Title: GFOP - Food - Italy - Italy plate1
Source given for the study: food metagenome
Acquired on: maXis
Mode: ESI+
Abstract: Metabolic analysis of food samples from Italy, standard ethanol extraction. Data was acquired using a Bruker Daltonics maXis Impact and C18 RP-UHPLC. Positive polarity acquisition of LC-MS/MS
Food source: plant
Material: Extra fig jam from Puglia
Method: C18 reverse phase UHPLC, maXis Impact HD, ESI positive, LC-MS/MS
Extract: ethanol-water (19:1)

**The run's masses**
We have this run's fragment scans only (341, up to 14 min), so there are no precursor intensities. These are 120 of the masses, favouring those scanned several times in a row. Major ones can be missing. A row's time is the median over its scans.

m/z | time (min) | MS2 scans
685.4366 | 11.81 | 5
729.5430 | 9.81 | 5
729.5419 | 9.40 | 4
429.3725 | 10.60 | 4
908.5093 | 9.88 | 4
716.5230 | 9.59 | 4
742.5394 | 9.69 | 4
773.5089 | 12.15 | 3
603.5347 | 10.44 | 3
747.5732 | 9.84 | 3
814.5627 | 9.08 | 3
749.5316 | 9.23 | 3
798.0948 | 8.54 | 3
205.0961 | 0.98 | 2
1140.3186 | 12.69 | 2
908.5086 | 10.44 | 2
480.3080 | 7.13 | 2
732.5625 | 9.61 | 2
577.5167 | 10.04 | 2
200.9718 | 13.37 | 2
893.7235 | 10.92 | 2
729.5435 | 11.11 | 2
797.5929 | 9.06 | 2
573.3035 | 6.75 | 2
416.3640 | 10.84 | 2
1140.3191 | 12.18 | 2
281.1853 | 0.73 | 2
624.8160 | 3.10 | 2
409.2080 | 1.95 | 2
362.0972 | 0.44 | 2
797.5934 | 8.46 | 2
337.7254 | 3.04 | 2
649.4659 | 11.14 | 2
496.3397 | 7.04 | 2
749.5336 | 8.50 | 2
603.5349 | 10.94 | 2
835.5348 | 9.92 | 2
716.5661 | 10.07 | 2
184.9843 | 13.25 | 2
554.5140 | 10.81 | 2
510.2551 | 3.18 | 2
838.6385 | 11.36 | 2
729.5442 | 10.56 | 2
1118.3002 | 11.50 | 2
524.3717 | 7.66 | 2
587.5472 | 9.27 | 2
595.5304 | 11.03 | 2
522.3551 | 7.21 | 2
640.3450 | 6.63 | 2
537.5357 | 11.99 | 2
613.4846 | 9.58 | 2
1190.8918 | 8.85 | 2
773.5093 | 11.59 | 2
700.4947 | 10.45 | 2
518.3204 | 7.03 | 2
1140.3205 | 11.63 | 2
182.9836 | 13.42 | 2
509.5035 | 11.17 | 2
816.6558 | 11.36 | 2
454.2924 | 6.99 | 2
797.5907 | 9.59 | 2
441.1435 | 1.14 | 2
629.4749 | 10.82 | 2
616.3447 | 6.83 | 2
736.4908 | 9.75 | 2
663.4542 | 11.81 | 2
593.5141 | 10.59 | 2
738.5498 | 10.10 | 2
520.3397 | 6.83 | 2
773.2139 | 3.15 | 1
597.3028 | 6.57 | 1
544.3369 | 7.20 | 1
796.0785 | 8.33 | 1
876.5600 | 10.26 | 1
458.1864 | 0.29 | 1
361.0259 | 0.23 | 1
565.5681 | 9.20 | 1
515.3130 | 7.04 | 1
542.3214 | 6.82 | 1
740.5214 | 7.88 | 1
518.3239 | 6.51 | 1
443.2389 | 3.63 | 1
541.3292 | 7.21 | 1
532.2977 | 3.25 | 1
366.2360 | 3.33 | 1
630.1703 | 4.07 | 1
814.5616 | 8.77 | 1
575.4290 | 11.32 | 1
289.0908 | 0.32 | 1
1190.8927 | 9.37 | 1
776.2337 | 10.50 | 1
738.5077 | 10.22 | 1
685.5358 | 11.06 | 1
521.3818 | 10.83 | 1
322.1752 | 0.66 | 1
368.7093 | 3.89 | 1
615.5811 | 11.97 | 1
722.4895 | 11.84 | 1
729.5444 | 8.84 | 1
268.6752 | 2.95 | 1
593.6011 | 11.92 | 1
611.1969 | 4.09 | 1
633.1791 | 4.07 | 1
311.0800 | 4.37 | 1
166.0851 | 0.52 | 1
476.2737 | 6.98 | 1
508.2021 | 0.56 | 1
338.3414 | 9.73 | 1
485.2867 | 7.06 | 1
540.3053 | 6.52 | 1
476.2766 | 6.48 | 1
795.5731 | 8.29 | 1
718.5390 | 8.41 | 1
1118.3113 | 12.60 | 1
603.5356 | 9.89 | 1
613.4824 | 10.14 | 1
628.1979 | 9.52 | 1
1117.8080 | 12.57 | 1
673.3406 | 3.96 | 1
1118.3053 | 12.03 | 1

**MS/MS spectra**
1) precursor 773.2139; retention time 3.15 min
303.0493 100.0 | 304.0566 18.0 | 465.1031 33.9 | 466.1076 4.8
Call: [M+H]+ of C33H40O21; a weak lead is CC1OC(OCC2OC(Oc3cc(O)c4c(=O)c(OC5OC(CO)C(O)C(O)C5O)c(-c5ccc(O)c(O)c5)oc4c3)C(O)C(O)C2O)C(O)C(O)C1O or something close to it. Class: Flavonoids.
Fragment ions:
304.0566 C15H12O7+•
303.0493 C15H11O7+

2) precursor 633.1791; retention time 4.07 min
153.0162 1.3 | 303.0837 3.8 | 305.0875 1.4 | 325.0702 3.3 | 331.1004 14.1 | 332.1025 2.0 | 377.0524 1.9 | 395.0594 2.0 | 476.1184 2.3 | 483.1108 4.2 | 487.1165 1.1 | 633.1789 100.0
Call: Likely Neohesperidin, COc1ccc(C2CC(=O)c3c(O)cc(OC4OC(CO)C(O)C(O)C4OC4OC(C)C(O)C(O)C4O)cc3O2)cc1O or a close isomer (C28H34O15, [M+Na]+).
Structure candidates for C28H34O15 [M+Na]+, most likely first:
Neohesperidin, COc1ccc(C2CC(=O)c3c(O)cc(OC4OC(CO)C(O)C(O)C4OC4OC(C)C(O)C(O)C4O)cc3O2)cc1O: 0.09
Hesperidin, COc1ccc(C2CC(=O)c3c(O)cc(OC4OC(COC5OC(C)C(O)C(O)C5O)C(O)C(O)C4O)cc3O2)cc1O: 0.06
COc1cc(C2CC(=O)c3c(O)cc(OC4OC(CO)C(O)C(O)C4OC4OC(C)C(O)C(O)C4O)cc3O2)ccc1O: 0.06
COc1ccc(C=CC(=O)c2c(O)cc(OC3OC(CO)C(O)C(O)C3OC3OC(C)C(O)C(O)C3O)cc2O)cc1O: 0.06
Clematin, COc1cc(C2CC(=O)c3c(O)cc(OC4OC(COC5OC(C)C(O)C(O)C5O)C(O)C(O)C4O)cc3O2)ccc1O: 0.04
other: 0.69
Fragment ions:
633.1789 C28H34NaO15+ precursor
487.1165 C22H24NaO11+ loss of C6H10O4
395.0594 C17H15O11+
331.1004 C14H19O9+
153.0162 C7H5O4+

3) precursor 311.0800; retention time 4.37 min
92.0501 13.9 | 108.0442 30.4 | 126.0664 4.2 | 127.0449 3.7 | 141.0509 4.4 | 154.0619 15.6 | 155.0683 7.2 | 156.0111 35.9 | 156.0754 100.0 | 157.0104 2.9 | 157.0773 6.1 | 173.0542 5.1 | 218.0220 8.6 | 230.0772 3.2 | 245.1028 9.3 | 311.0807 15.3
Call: Likely Sulfadimethoxine, COc1cc(NS(=O)(=O)c2ccc(N)cc2)nc(OC)n1 (C12H14N4O4S, [M+H]+). Class: Benzene and substituted derivatives.
Structure candidates for C12H14N4O4S [M+H]+, most likely first:
Sulfadimethoxine, COc1cc(NS(=O)(=O)c2ccc(N)cc2)nc(OC)n1: 0.79
sulphamoprine, COc1cc(OC)nc(NS(=O)(=O)c2ccc(N)cc2)n1: 0.09
Sulfadoxine, COc1ncnc(NS(=O)(=O)c2ccc(N)cc2)c1OC: 0.05
other: 0.07
Fragment ions:
311.0807 C12H15N4O4S+ precursor
245.1028 C12H13N4O2+ loss of H2O2S
218.0220 C6H8N3O4S+ (piece *S(=O)(=O)Nc1cc(OC)nc(OC)n1)
173.0542 C6H9N2O4+ loss of C6H6N2S
156.0754 C6H10N3O2+ (piece *Nc1cc(OC)nc(OC)n1)
156.0111 C6H6NO2S+ (piece *S(=O)(=O)c1ccc(N)cc1)
154.0619 C8H10O3+•
108.0442 C6H6NO+

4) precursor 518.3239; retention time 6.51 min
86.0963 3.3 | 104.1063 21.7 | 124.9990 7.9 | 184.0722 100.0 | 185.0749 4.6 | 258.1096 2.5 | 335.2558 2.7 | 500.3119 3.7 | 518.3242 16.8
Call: Lipid: LPC 18:3 (C26H48NO7P, [M+H]+). Double-bond position and branching are not determined.
Fragment ions:
518.3242 C26H49NO7P+ precursor
184.0722 C5H15NO4P+
124.9990 C2H6O4P+
104.1063 C5H14NO+

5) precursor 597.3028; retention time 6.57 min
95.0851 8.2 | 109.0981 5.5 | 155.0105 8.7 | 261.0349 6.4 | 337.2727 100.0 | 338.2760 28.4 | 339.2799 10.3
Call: A weak lead: LPI 18:2, C27H49O12P, [M+H]+.
Fragment ions:
337.2727 C21H37O3+
261.0349 C6H14O9P+
155.0105 C3H8O5P+
95.0851 C7H11+

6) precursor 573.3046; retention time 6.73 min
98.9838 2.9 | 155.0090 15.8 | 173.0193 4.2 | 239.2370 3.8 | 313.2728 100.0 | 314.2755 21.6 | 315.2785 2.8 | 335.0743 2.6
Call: Likely the lipid LPI 16:0 (C25H49O12P, [M+H]+).
Fragment ions:
313.2728 C19H37O3+
173.0193 C3H10O6P+
155.0090 C3H8O5P+

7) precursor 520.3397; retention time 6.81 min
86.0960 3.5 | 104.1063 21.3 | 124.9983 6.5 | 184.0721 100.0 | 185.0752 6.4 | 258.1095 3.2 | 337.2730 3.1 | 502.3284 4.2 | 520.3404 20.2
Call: lysophosphatidylcholine; LPC 18:2; C26H50NO7P; [M+H]+.
Fragment ions:
520.3404 C26H51NO7P+ precursor
502.3284 C26H49NO6P+ loss of H2O
184.0721 C5H15NO4P+
124.9983 C2H6O4P+
104.1063 C5H14NO+

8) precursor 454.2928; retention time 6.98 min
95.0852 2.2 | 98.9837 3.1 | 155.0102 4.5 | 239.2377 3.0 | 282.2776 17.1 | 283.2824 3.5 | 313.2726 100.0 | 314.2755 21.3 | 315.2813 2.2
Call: Lipid: LPE 16:0 (C21H44NO7P, [M+H]+). Branching and the place of the chain on the backbone are not determined.
Fragment ions:
313.2726 C19H37O3+ loss of C2H8NO4P
282.2776 C18H36NO+ loss of C3H9O6P
155.0102 C3H8O5P+

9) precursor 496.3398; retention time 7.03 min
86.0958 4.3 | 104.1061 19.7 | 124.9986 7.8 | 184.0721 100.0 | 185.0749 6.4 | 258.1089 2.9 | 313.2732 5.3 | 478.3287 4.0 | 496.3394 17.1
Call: [M+H]+ of LPC 16:0, C24H50NO7P (rule-based lipid annotation).
Fragment ions:
496.3394 C24H51NO7P+ precursor
478.3287 C24H49NO6P+ loss of H2O
313.2732 C19H37O3+ loss of C5H14NO4P
184.0721 C5H15NO4P+
124.9986 C2H6O4P+
104.1061 C5H14NO+
86.0958 C5H12N+

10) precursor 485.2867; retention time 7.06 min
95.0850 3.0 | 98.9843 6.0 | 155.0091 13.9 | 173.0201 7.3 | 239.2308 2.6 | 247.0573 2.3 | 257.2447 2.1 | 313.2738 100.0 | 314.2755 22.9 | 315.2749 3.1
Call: LPG 16:0, C22H45O9P, [M+H]+ (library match). Branching and the place of the chain on the backbone are not determined.
Fragment ions:
313.2738 C19H37O3+ loss of C3H9O6P
257.2447 C16H33O2+
173.0201 C3H10O6P+
155.0091 C3H8O5P+

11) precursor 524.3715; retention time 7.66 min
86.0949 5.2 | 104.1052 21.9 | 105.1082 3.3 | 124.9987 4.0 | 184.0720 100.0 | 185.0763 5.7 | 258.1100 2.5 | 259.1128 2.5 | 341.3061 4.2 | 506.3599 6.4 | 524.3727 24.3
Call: [M+H]+ of LPC 18:0, C26H54NO7P (rule-based lipid annotation).
Fragment ions:
524.3727 C26H55NO7P+ precursor
506.3599 C26H53NO6P+ loss of H2O
184.0720 C5H15NO4P+
104.1052 C5H14NO+
86.0949 C5H12N+

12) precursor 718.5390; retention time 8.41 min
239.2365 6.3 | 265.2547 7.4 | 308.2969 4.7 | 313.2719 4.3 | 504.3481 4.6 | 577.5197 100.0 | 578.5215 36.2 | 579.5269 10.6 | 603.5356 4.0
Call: PE 34:1, C39H76NO8P, [M+H]+; phosphatidylethanolamine by its class-specific fragments. Only the total of carbons and double bonds is known.
Fragment ions:
313.2719 C19H37O3+
239.2365 C16H31O+

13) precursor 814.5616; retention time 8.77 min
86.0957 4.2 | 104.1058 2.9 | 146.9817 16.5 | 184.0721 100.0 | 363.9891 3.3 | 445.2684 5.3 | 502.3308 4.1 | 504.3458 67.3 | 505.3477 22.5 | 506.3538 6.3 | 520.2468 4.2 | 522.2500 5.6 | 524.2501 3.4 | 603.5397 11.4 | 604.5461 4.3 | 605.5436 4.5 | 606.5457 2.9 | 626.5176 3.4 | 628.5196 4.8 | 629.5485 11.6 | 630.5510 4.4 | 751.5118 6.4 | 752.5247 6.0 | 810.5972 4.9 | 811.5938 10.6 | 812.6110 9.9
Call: A weak lead: PS 38:3, C44H80NO10P, [M+H]+.
Fragment ions:
629.5485 C41H73O4+ loss of C3H8NO6P
605.5436 C39H73O4+
604.5461 C35H74NO6+
184.0721 C5H15NO4P+
86.0957 C5H12N+

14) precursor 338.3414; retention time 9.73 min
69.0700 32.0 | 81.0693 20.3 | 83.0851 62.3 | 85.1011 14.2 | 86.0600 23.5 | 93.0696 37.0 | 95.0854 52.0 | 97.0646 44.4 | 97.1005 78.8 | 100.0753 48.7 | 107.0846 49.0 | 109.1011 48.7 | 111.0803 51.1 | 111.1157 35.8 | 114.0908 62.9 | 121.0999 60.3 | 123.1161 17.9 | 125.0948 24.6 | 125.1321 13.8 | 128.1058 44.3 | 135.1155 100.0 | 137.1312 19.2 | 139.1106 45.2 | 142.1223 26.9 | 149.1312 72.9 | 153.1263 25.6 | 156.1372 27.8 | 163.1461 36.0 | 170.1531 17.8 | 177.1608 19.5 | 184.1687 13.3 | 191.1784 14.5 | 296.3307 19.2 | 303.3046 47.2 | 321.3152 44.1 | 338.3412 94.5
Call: Lipid FA 22:1 amide (C22H43NO, [M+H]+); chains and positions are not fixed.
Fragment ions:
338.3412 C22H44NO+ precursor
321.3152 C22H41O+ loss of NH3
303.3046 C22H39+ loss of H2O + NH3
296.3307 C20H42N+ loss of C2H2O
184.1687 C11H22NO+ loss of C11H22
170.1531 C10H20NO+ loss of C12H24
163.1461 C12H19+
156.1372 C9H18NO+ loss of C13H26
153.1263 C10H17O+ loss of C12H27N
149.1312 C11H17+
142.1223 C8H16NO+ loss of C14H28
139.1106 C9H15O+ loss of C13H29N
137.1312 C10H17+
135.1155 C10H15+
128.1058 C7H14NO+
125.1321 C9H17+
125.0948 C8H13O+
123.1161 C9H15+
121.0999 C9H13+
114.0908 C6H12NO+
111.1157 C8H15+
111.0803 C7H11O+
109.1011 C8H13+
107.0846 C8H11+
100.0753 C5H10NO+
97.1005 C7H13+
97.0646 C6H9O+
95.0854 C7H11+
93.0696 C7H9+
86.0600 C4H8NO+
85.1011 C6H13+
83.0851 C6H11+
81.0693 C6H9+
69.0700 C5H9+

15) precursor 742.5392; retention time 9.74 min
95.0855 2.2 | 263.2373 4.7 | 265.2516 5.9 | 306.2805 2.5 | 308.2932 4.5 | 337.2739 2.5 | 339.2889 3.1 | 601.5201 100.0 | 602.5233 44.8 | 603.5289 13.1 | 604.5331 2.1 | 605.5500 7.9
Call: phosphatidylethanolamine; PE 36:3; C41H76NO8P; [M+H]+. Sum composition; the individual chains are not resolved.
Fragment ions:
605.5500 C39H73O4+ loss of C2H4NO4P
308.2932 C20H38NO+
265.2516 C18H33O+

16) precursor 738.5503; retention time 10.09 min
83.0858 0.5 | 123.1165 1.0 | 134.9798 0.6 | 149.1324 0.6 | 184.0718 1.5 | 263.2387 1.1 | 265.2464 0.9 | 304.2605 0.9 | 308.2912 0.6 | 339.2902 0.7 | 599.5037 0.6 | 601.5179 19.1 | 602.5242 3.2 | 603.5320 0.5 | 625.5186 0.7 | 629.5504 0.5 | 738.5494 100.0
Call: Lipid HexCer 34:1;O3 (C40H77NO9, [M+Na]+); chains and positions are not fixed. Another ion of the same compound would help confirm this.
Fragment ions:
738.5494 C40H77NNaO9+ precursor
601.5179 C39H69O4+
123.1165 C9H15+

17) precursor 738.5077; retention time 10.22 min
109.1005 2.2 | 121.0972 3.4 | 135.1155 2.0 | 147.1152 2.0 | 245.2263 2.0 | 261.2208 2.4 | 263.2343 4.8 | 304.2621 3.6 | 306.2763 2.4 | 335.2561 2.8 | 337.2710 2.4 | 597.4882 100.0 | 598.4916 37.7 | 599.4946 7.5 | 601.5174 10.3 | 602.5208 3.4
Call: PE 36:5, C41H72NO8P, [M+H]+; phosphatidylethanolamine by its class-specific fragments.
Fragment ions:
601.5174 C39H69O4+ loss of C2H4NO4P
597.4882 C39H65O4+ loss of C2H8NO4P
263.2343 C18H31O+

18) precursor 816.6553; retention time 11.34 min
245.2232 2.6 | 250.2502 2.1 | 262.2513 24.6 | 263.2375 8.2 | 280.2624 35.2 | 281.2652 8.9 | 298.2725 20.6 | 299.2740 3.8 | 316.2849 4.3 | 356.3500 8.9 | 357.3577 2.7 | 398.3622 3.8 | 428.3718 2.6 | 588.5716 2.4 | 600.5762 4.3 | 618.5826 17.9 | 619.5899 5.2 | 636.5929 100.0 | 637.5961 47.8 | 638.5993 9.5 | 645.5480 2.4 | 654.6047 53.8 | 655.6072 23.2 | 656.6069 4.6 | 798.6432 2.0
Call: A weak lead: HexCer 40:1;O4, C46H89NO10, [M+H]+.
Fragment ions:
636.5929 C40H78NO4+ loss of C6H12O6
356.3500 C22H46NO2+
298.2725 C18H36NO2+
280.2624 C18H34NO+
262.2513 C18H32N+

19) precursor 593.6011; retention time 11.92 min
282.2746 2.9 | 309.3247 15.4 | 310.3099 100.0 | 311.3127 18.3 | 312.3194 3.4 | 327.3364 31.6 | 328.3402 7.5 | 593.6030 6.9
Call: Likely CCCCCCCCCCCCCCCCCC(=O)NCCNC(=O)CCCCCCCCCCCCCCCCC or a close isomer (C38H76N2O2, [M+H]+). Class: Fatty Acyls.
Fragment ions:
327.3364 C20H43N2O+
310.3099 C20H40NO+
309.3247 C20H41N2+

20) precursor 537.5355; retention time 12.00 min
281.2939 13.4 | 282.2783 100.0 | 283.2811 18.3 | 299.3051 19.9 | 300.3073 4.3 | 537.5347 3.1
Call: [M+H]+ of C34H68N2O2; a weak lead is N-[2-(hexadecanoylamino)ethyl]hexadecanamide, CCCCCCCCCCCCCCCC(=O)NCCNC(=O)CCCCCCCCCCCCCCC or something close to it.
Fragment ions:
537.5347 C34H69N2O2+ precursor
299.3051 C18H39N2O+
282.2783 C18H36NO+
281.2939 C18H37N2+

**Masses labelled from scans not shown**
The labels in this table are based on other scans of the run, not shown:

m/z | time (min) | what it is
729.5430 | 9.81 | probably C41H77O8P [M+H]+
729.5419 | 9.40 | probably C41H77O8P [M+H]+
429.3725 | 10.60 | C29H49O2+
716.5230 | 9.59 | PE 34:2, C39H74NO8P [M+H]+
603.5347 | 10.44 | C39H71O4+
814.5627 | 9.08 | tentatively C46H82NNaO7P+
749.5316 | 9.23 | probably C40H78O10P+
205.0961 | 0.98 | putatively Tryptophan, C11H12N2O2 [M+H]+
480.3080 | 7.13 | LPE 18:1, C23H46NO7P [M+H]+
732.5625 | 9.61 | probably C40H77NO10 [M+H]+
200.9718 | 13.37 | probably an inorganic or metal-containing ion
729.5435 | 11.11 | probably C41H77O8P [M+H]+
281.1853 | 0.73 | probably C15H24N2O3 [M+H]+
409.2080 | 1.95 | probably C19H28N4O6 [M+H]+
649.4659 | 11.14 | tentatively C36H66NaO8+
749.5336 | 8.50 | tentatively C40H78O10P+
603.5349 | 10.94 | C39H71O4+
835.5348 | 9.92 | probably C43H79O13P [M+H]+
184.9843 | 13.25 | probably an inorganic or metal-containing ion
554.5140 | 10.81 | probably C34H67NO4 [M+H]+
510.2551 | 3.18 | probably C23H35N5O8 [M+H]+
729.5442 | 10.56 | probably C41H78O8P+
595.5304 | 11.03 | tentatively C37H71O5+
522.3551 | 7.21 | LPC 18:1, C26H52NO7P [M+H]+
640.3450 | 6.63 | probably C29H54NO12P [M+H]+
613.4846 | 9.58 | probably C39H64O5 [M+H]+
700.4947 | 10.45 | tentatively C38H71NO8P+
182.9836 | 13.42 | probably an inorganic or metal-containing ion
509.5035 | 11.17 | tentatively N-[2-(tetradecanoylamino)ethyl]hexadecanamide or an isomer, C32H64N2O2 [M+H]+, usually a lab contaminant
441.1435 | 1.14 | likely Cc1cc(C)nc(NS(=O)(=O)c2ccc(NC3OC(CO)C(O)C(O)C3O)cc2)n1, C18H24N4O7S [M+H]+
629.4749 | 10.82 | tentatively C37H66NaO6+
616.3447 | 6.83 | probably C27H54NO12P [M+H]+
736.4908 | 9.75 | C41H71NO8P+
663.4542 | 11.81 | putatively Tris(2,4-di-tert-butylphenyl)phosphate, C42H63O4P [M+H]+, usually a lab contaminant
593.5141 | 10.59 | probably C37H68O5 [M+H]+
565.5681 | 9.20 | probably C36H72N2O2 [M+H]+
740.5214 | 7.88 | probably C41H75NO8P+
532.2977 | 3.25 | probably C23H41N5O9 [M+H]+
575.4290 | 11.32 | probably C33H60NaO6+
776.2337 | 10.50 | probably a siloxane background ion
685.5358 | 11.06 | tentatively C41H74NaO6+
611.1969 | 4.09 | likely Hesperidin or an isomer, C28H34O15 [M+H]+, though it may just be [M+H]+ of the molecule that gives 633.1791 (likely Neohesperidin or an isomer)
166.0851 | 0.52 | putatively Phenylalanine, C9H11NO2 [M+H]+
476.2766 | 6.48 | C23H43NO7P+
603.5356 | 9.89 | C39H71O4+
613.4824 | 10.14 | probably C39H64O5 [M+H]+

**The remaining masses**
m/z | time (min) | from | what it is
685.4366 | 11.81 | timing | probably [M+Na]+ of the molecule that gives 663.4542 (putatively Tris(2,4-di-tert-butylphenyl)phosphate), usually a lab contaminant
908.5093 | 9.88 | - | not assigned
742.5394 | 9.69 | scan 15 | PE 36:3, C41H76NO8P [M+H]+
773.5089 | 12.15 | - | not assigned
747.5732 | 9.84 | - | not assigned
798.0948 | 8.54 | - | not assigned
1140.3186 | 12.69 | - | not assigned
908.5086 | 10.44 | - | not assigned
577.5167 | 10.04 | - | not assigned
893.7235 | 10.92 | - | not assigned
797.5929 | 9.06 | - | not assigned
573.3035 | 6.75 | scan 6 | likely LPI 16:0, C25H49O12P [M+H]+
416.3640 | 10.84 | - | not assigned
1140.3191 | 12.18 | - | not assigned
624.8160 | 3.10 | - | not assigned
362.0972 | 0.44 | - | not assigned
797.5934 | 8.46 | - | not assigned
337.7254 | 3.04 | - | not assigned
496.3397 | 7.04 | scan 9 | LPC 16:0, C24H50NO7P [M+H]+
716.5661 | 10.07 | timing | probably [M+H]+ of the molecule that gives 738.5498 (likely HexCer 34:1;O3)
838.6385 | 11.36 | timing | probably [M+Na]+ of the molecule that gives 816.6558 (tentatively HexCer 40:1;O4)
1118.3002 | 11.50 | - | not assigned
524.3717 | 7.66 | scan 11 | LPC 18:0, C26H54NO7P [M+H]+
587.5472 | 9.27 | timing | probably [M+Na]+ of the molecule that gives 565.5681 (C36H72N2O2)
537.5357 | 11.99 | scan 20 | tentatively N-[2-(hexadecanoylamino)ethyl]hexadecanamide or an isomer, C34H68N2O2 [M+H]+, usually a lab contaminant
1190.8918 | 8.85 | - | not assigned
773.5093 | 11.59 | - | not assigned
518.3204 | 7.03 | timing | probably [M+Na]+ of the molecule that gives 496.3397 (LPC 16:0)
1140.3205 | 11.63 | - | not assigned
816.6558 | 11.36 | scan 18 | tentatively HexCer 40:1;O4, C46H89NO10 [M+H]+
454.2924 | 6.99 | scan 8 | LPE 16:0, C21H44NO7P [M+H]+
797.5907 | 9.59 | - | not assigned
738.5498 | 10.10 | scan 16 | likely HexCer 34:1;O3, C40H77NO9 [M+Na]+
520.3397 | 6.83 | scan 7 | LPC 18:2, C26H50NO7P [M+H]+
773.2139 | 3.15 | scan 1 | tentatively CC1OC(OCC2OC(Oc3cc(O)c4c(=O)c(OC5OC(CO)C(O)C(O)C5O)c(-c5ccc(O)c(O)c5)oc4c3)C(O)C(O)C2O)C(O)C(O)C1O or an isomer, C33H40O21 [M+H]+
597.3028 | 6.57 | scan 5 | tentatively LPI 18:2, C27H49O12P [M+H]+
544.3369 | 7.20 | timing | probably [M+Na]+ of the molecule that gives 522.3551 (LPC 18:1)
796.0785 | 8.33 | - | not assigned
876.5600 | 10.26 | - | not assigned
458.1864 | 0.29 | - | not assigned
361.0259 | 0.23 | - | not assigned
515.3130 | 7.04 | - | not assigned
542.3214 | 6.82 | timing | probably [M+Na]+ of the molecule that gives 520.3397 (LPC 18:2)
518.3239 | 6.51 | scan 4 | LPC 18:3, C26H48NO7P [M+H]+
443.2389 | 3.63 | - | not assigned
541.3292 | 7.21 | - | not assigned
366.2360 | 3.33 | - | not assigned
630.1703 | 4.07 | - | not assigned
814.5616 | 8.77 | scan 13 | tentatively PS 38:3, C44H80NO10P [M+H]+
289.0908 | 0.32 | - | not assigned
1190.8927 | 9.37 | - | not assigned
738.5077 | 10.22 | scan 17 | PE 36:5, C41H72NO8P [M+H]+
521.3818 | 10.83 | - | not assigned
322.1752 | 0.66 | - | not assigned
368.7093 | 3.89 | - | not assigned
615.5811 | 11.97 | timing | probably [M+Na]+ of the molecule that gives 593.6011 (C38H76N2O2), usually a lab contaminant
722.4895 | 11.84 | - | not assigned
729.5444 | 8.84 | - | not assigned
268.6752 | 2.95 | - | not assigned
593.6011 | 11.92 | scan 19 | likely CCCCCCCCCCCCCCCCCC(=O)NCCNC(=O)CCCCCCCCCCCCCCCCC or an isomer, C38H76N2O2 [M+H]+, usually a lab contaminant
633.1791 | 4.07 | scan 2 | likely Neohesperidin or an isomer, C28H34O15 [M+Na]+
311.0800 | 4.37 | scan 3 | likely Sulfadimethoxine, C12H14N4O4S [M+H]+, often an added standard
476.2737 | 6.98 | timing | probably [M+Na]+ of the molecule that gives 454.2924 (LPE 16:0)
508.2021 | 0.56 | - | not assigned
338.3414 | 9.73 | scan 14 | FA 22:1 amide, C22H43NO [M+H]+, usually a lab contaminant
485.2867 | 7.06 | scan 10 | putatively LPG 16:0, C22H45O9P [M+H]+
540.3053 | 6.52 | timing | probably [M+Na]+ of the molecule that gives 518.3239 (LPC 18:3)
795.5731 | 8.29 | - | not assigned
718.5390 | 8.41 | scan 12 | PE 34:1, C39H76NO8P [M+H]+
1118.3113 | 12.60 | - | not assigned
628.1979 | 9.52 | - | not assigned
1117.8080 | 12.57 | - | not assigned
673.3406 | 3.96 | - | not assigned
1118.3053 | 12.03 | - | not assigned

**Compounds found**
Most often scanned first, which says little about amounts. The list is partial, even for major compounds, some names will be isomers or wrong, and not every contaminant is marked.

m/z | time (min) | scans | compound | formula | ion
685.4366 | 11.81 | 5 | putatively Tris(2,4-di-tert-butylphenyl)phosphate, usually a lab contaminant | C42H63O4P | probably [M+Na]+
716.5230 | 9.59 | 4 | PE 34:2 | C39H74NO8P | [M+H]+
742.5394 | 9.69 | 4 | PE 36:3 | C41H76NO8P | [M+H]+
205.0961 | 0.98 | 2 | putatively Tryptophan | C11H12N2O2 | [M+H]+
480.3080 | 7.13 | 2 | LPE 18:1 | C23H46NO7P | [M+H]+
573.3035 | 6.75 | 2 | likely LPI 16:0 | C25H49O12P | [M+H]+
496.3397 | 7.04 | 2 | LPC 16:0 | C24H50NO7P | [M+H]+
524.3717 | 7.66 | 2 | LPC 18:0 | C26H54NO7P | [M+H]+
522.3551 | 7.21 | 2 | LPC 18:1 | C26H52NO7P | [M+H]+
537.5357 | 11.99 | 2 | tentatively N-[2-(hexadecanoylamino)ethyl]hexadecanamide or an isomer, usually a lab contaminant | C34H68N2O2 | [M+H]+
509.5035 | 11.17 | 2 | tentatively N-[2-(tetradecanoylamino)ethyl]hexadecanamide or an isomer, usually a lab contaminant | C32H64N2O2 | [M+H]+
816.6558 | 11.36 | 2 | tentatively HexCer 40:1;O4 | C46H89NO10 | [M+H]+
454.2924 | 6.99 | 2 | LPE 16:0 | C21H44NO7P | [M+H]+
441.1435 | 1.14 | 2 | likely Cc1cc(C)nc(NS(=O)(=O)c2ccc(NC3OC(CO)C(O)C(O)C3O)cc2)n1 | C18H24N4O7S | [M+H]+
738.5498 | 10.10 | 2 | likely HexCer 34:1;O3 | C40H77NO9 | [M+Na]+
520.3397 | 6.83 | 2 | LPC 18:2 | C26H50NO7P | [M+H]+
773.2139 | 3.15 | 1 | tentatively CC1OC(OCC2OC(Oc3cc(O)c4c(=O)c(OC5OC(CO)C(O)C(O)C5O)c(-c5ccc(O)c(O)c5)oc4c3)C(O)C(O)C2O)C(O)C(O)C1O or an isomer | C33H40O21 | [M+H]+
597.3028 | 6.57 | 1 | tentatively LPI 18:2 | C27H49O12P | [M+H]+
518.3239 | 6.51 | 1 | LPC 18:3 | C26H48NO7P | [M+H]+
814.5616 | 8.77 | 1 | tentatively PS 38:3 | C44H80NO10P | [M+H]+
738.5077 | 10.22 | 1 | PE 36:5 | C41H72NO8P | [M+H]+
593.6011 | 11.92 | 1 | likely CCCCCCCCCCCCCCCCCC(=O)NCCNC(=O)CCCCCCCCCCCCCCCCC or an isomer, usually a lab contaminant | C38H76N2O2 | [M+H]+
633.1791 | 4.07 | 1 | likely Neohesperidin or an isomer | C28H34O15 | [M+Na]+
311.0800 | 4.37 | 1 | likely Sulfadimethoxine, often an added standard | C12H14N4O4S | [M+H]+
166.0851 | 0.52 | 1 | putatively Phenylalanine | C9H11NO2 | [M+H]+
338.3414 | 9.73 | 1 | FA 22:1 amide, usually a lab contaminant | C22H43NO | [M+H]+
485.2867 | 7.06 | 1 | putatively LPG 16:0 | C22H45O9P | [M+H]+
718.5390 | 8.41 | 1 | PE 34:1 | C39H76NO8P | [M+H]+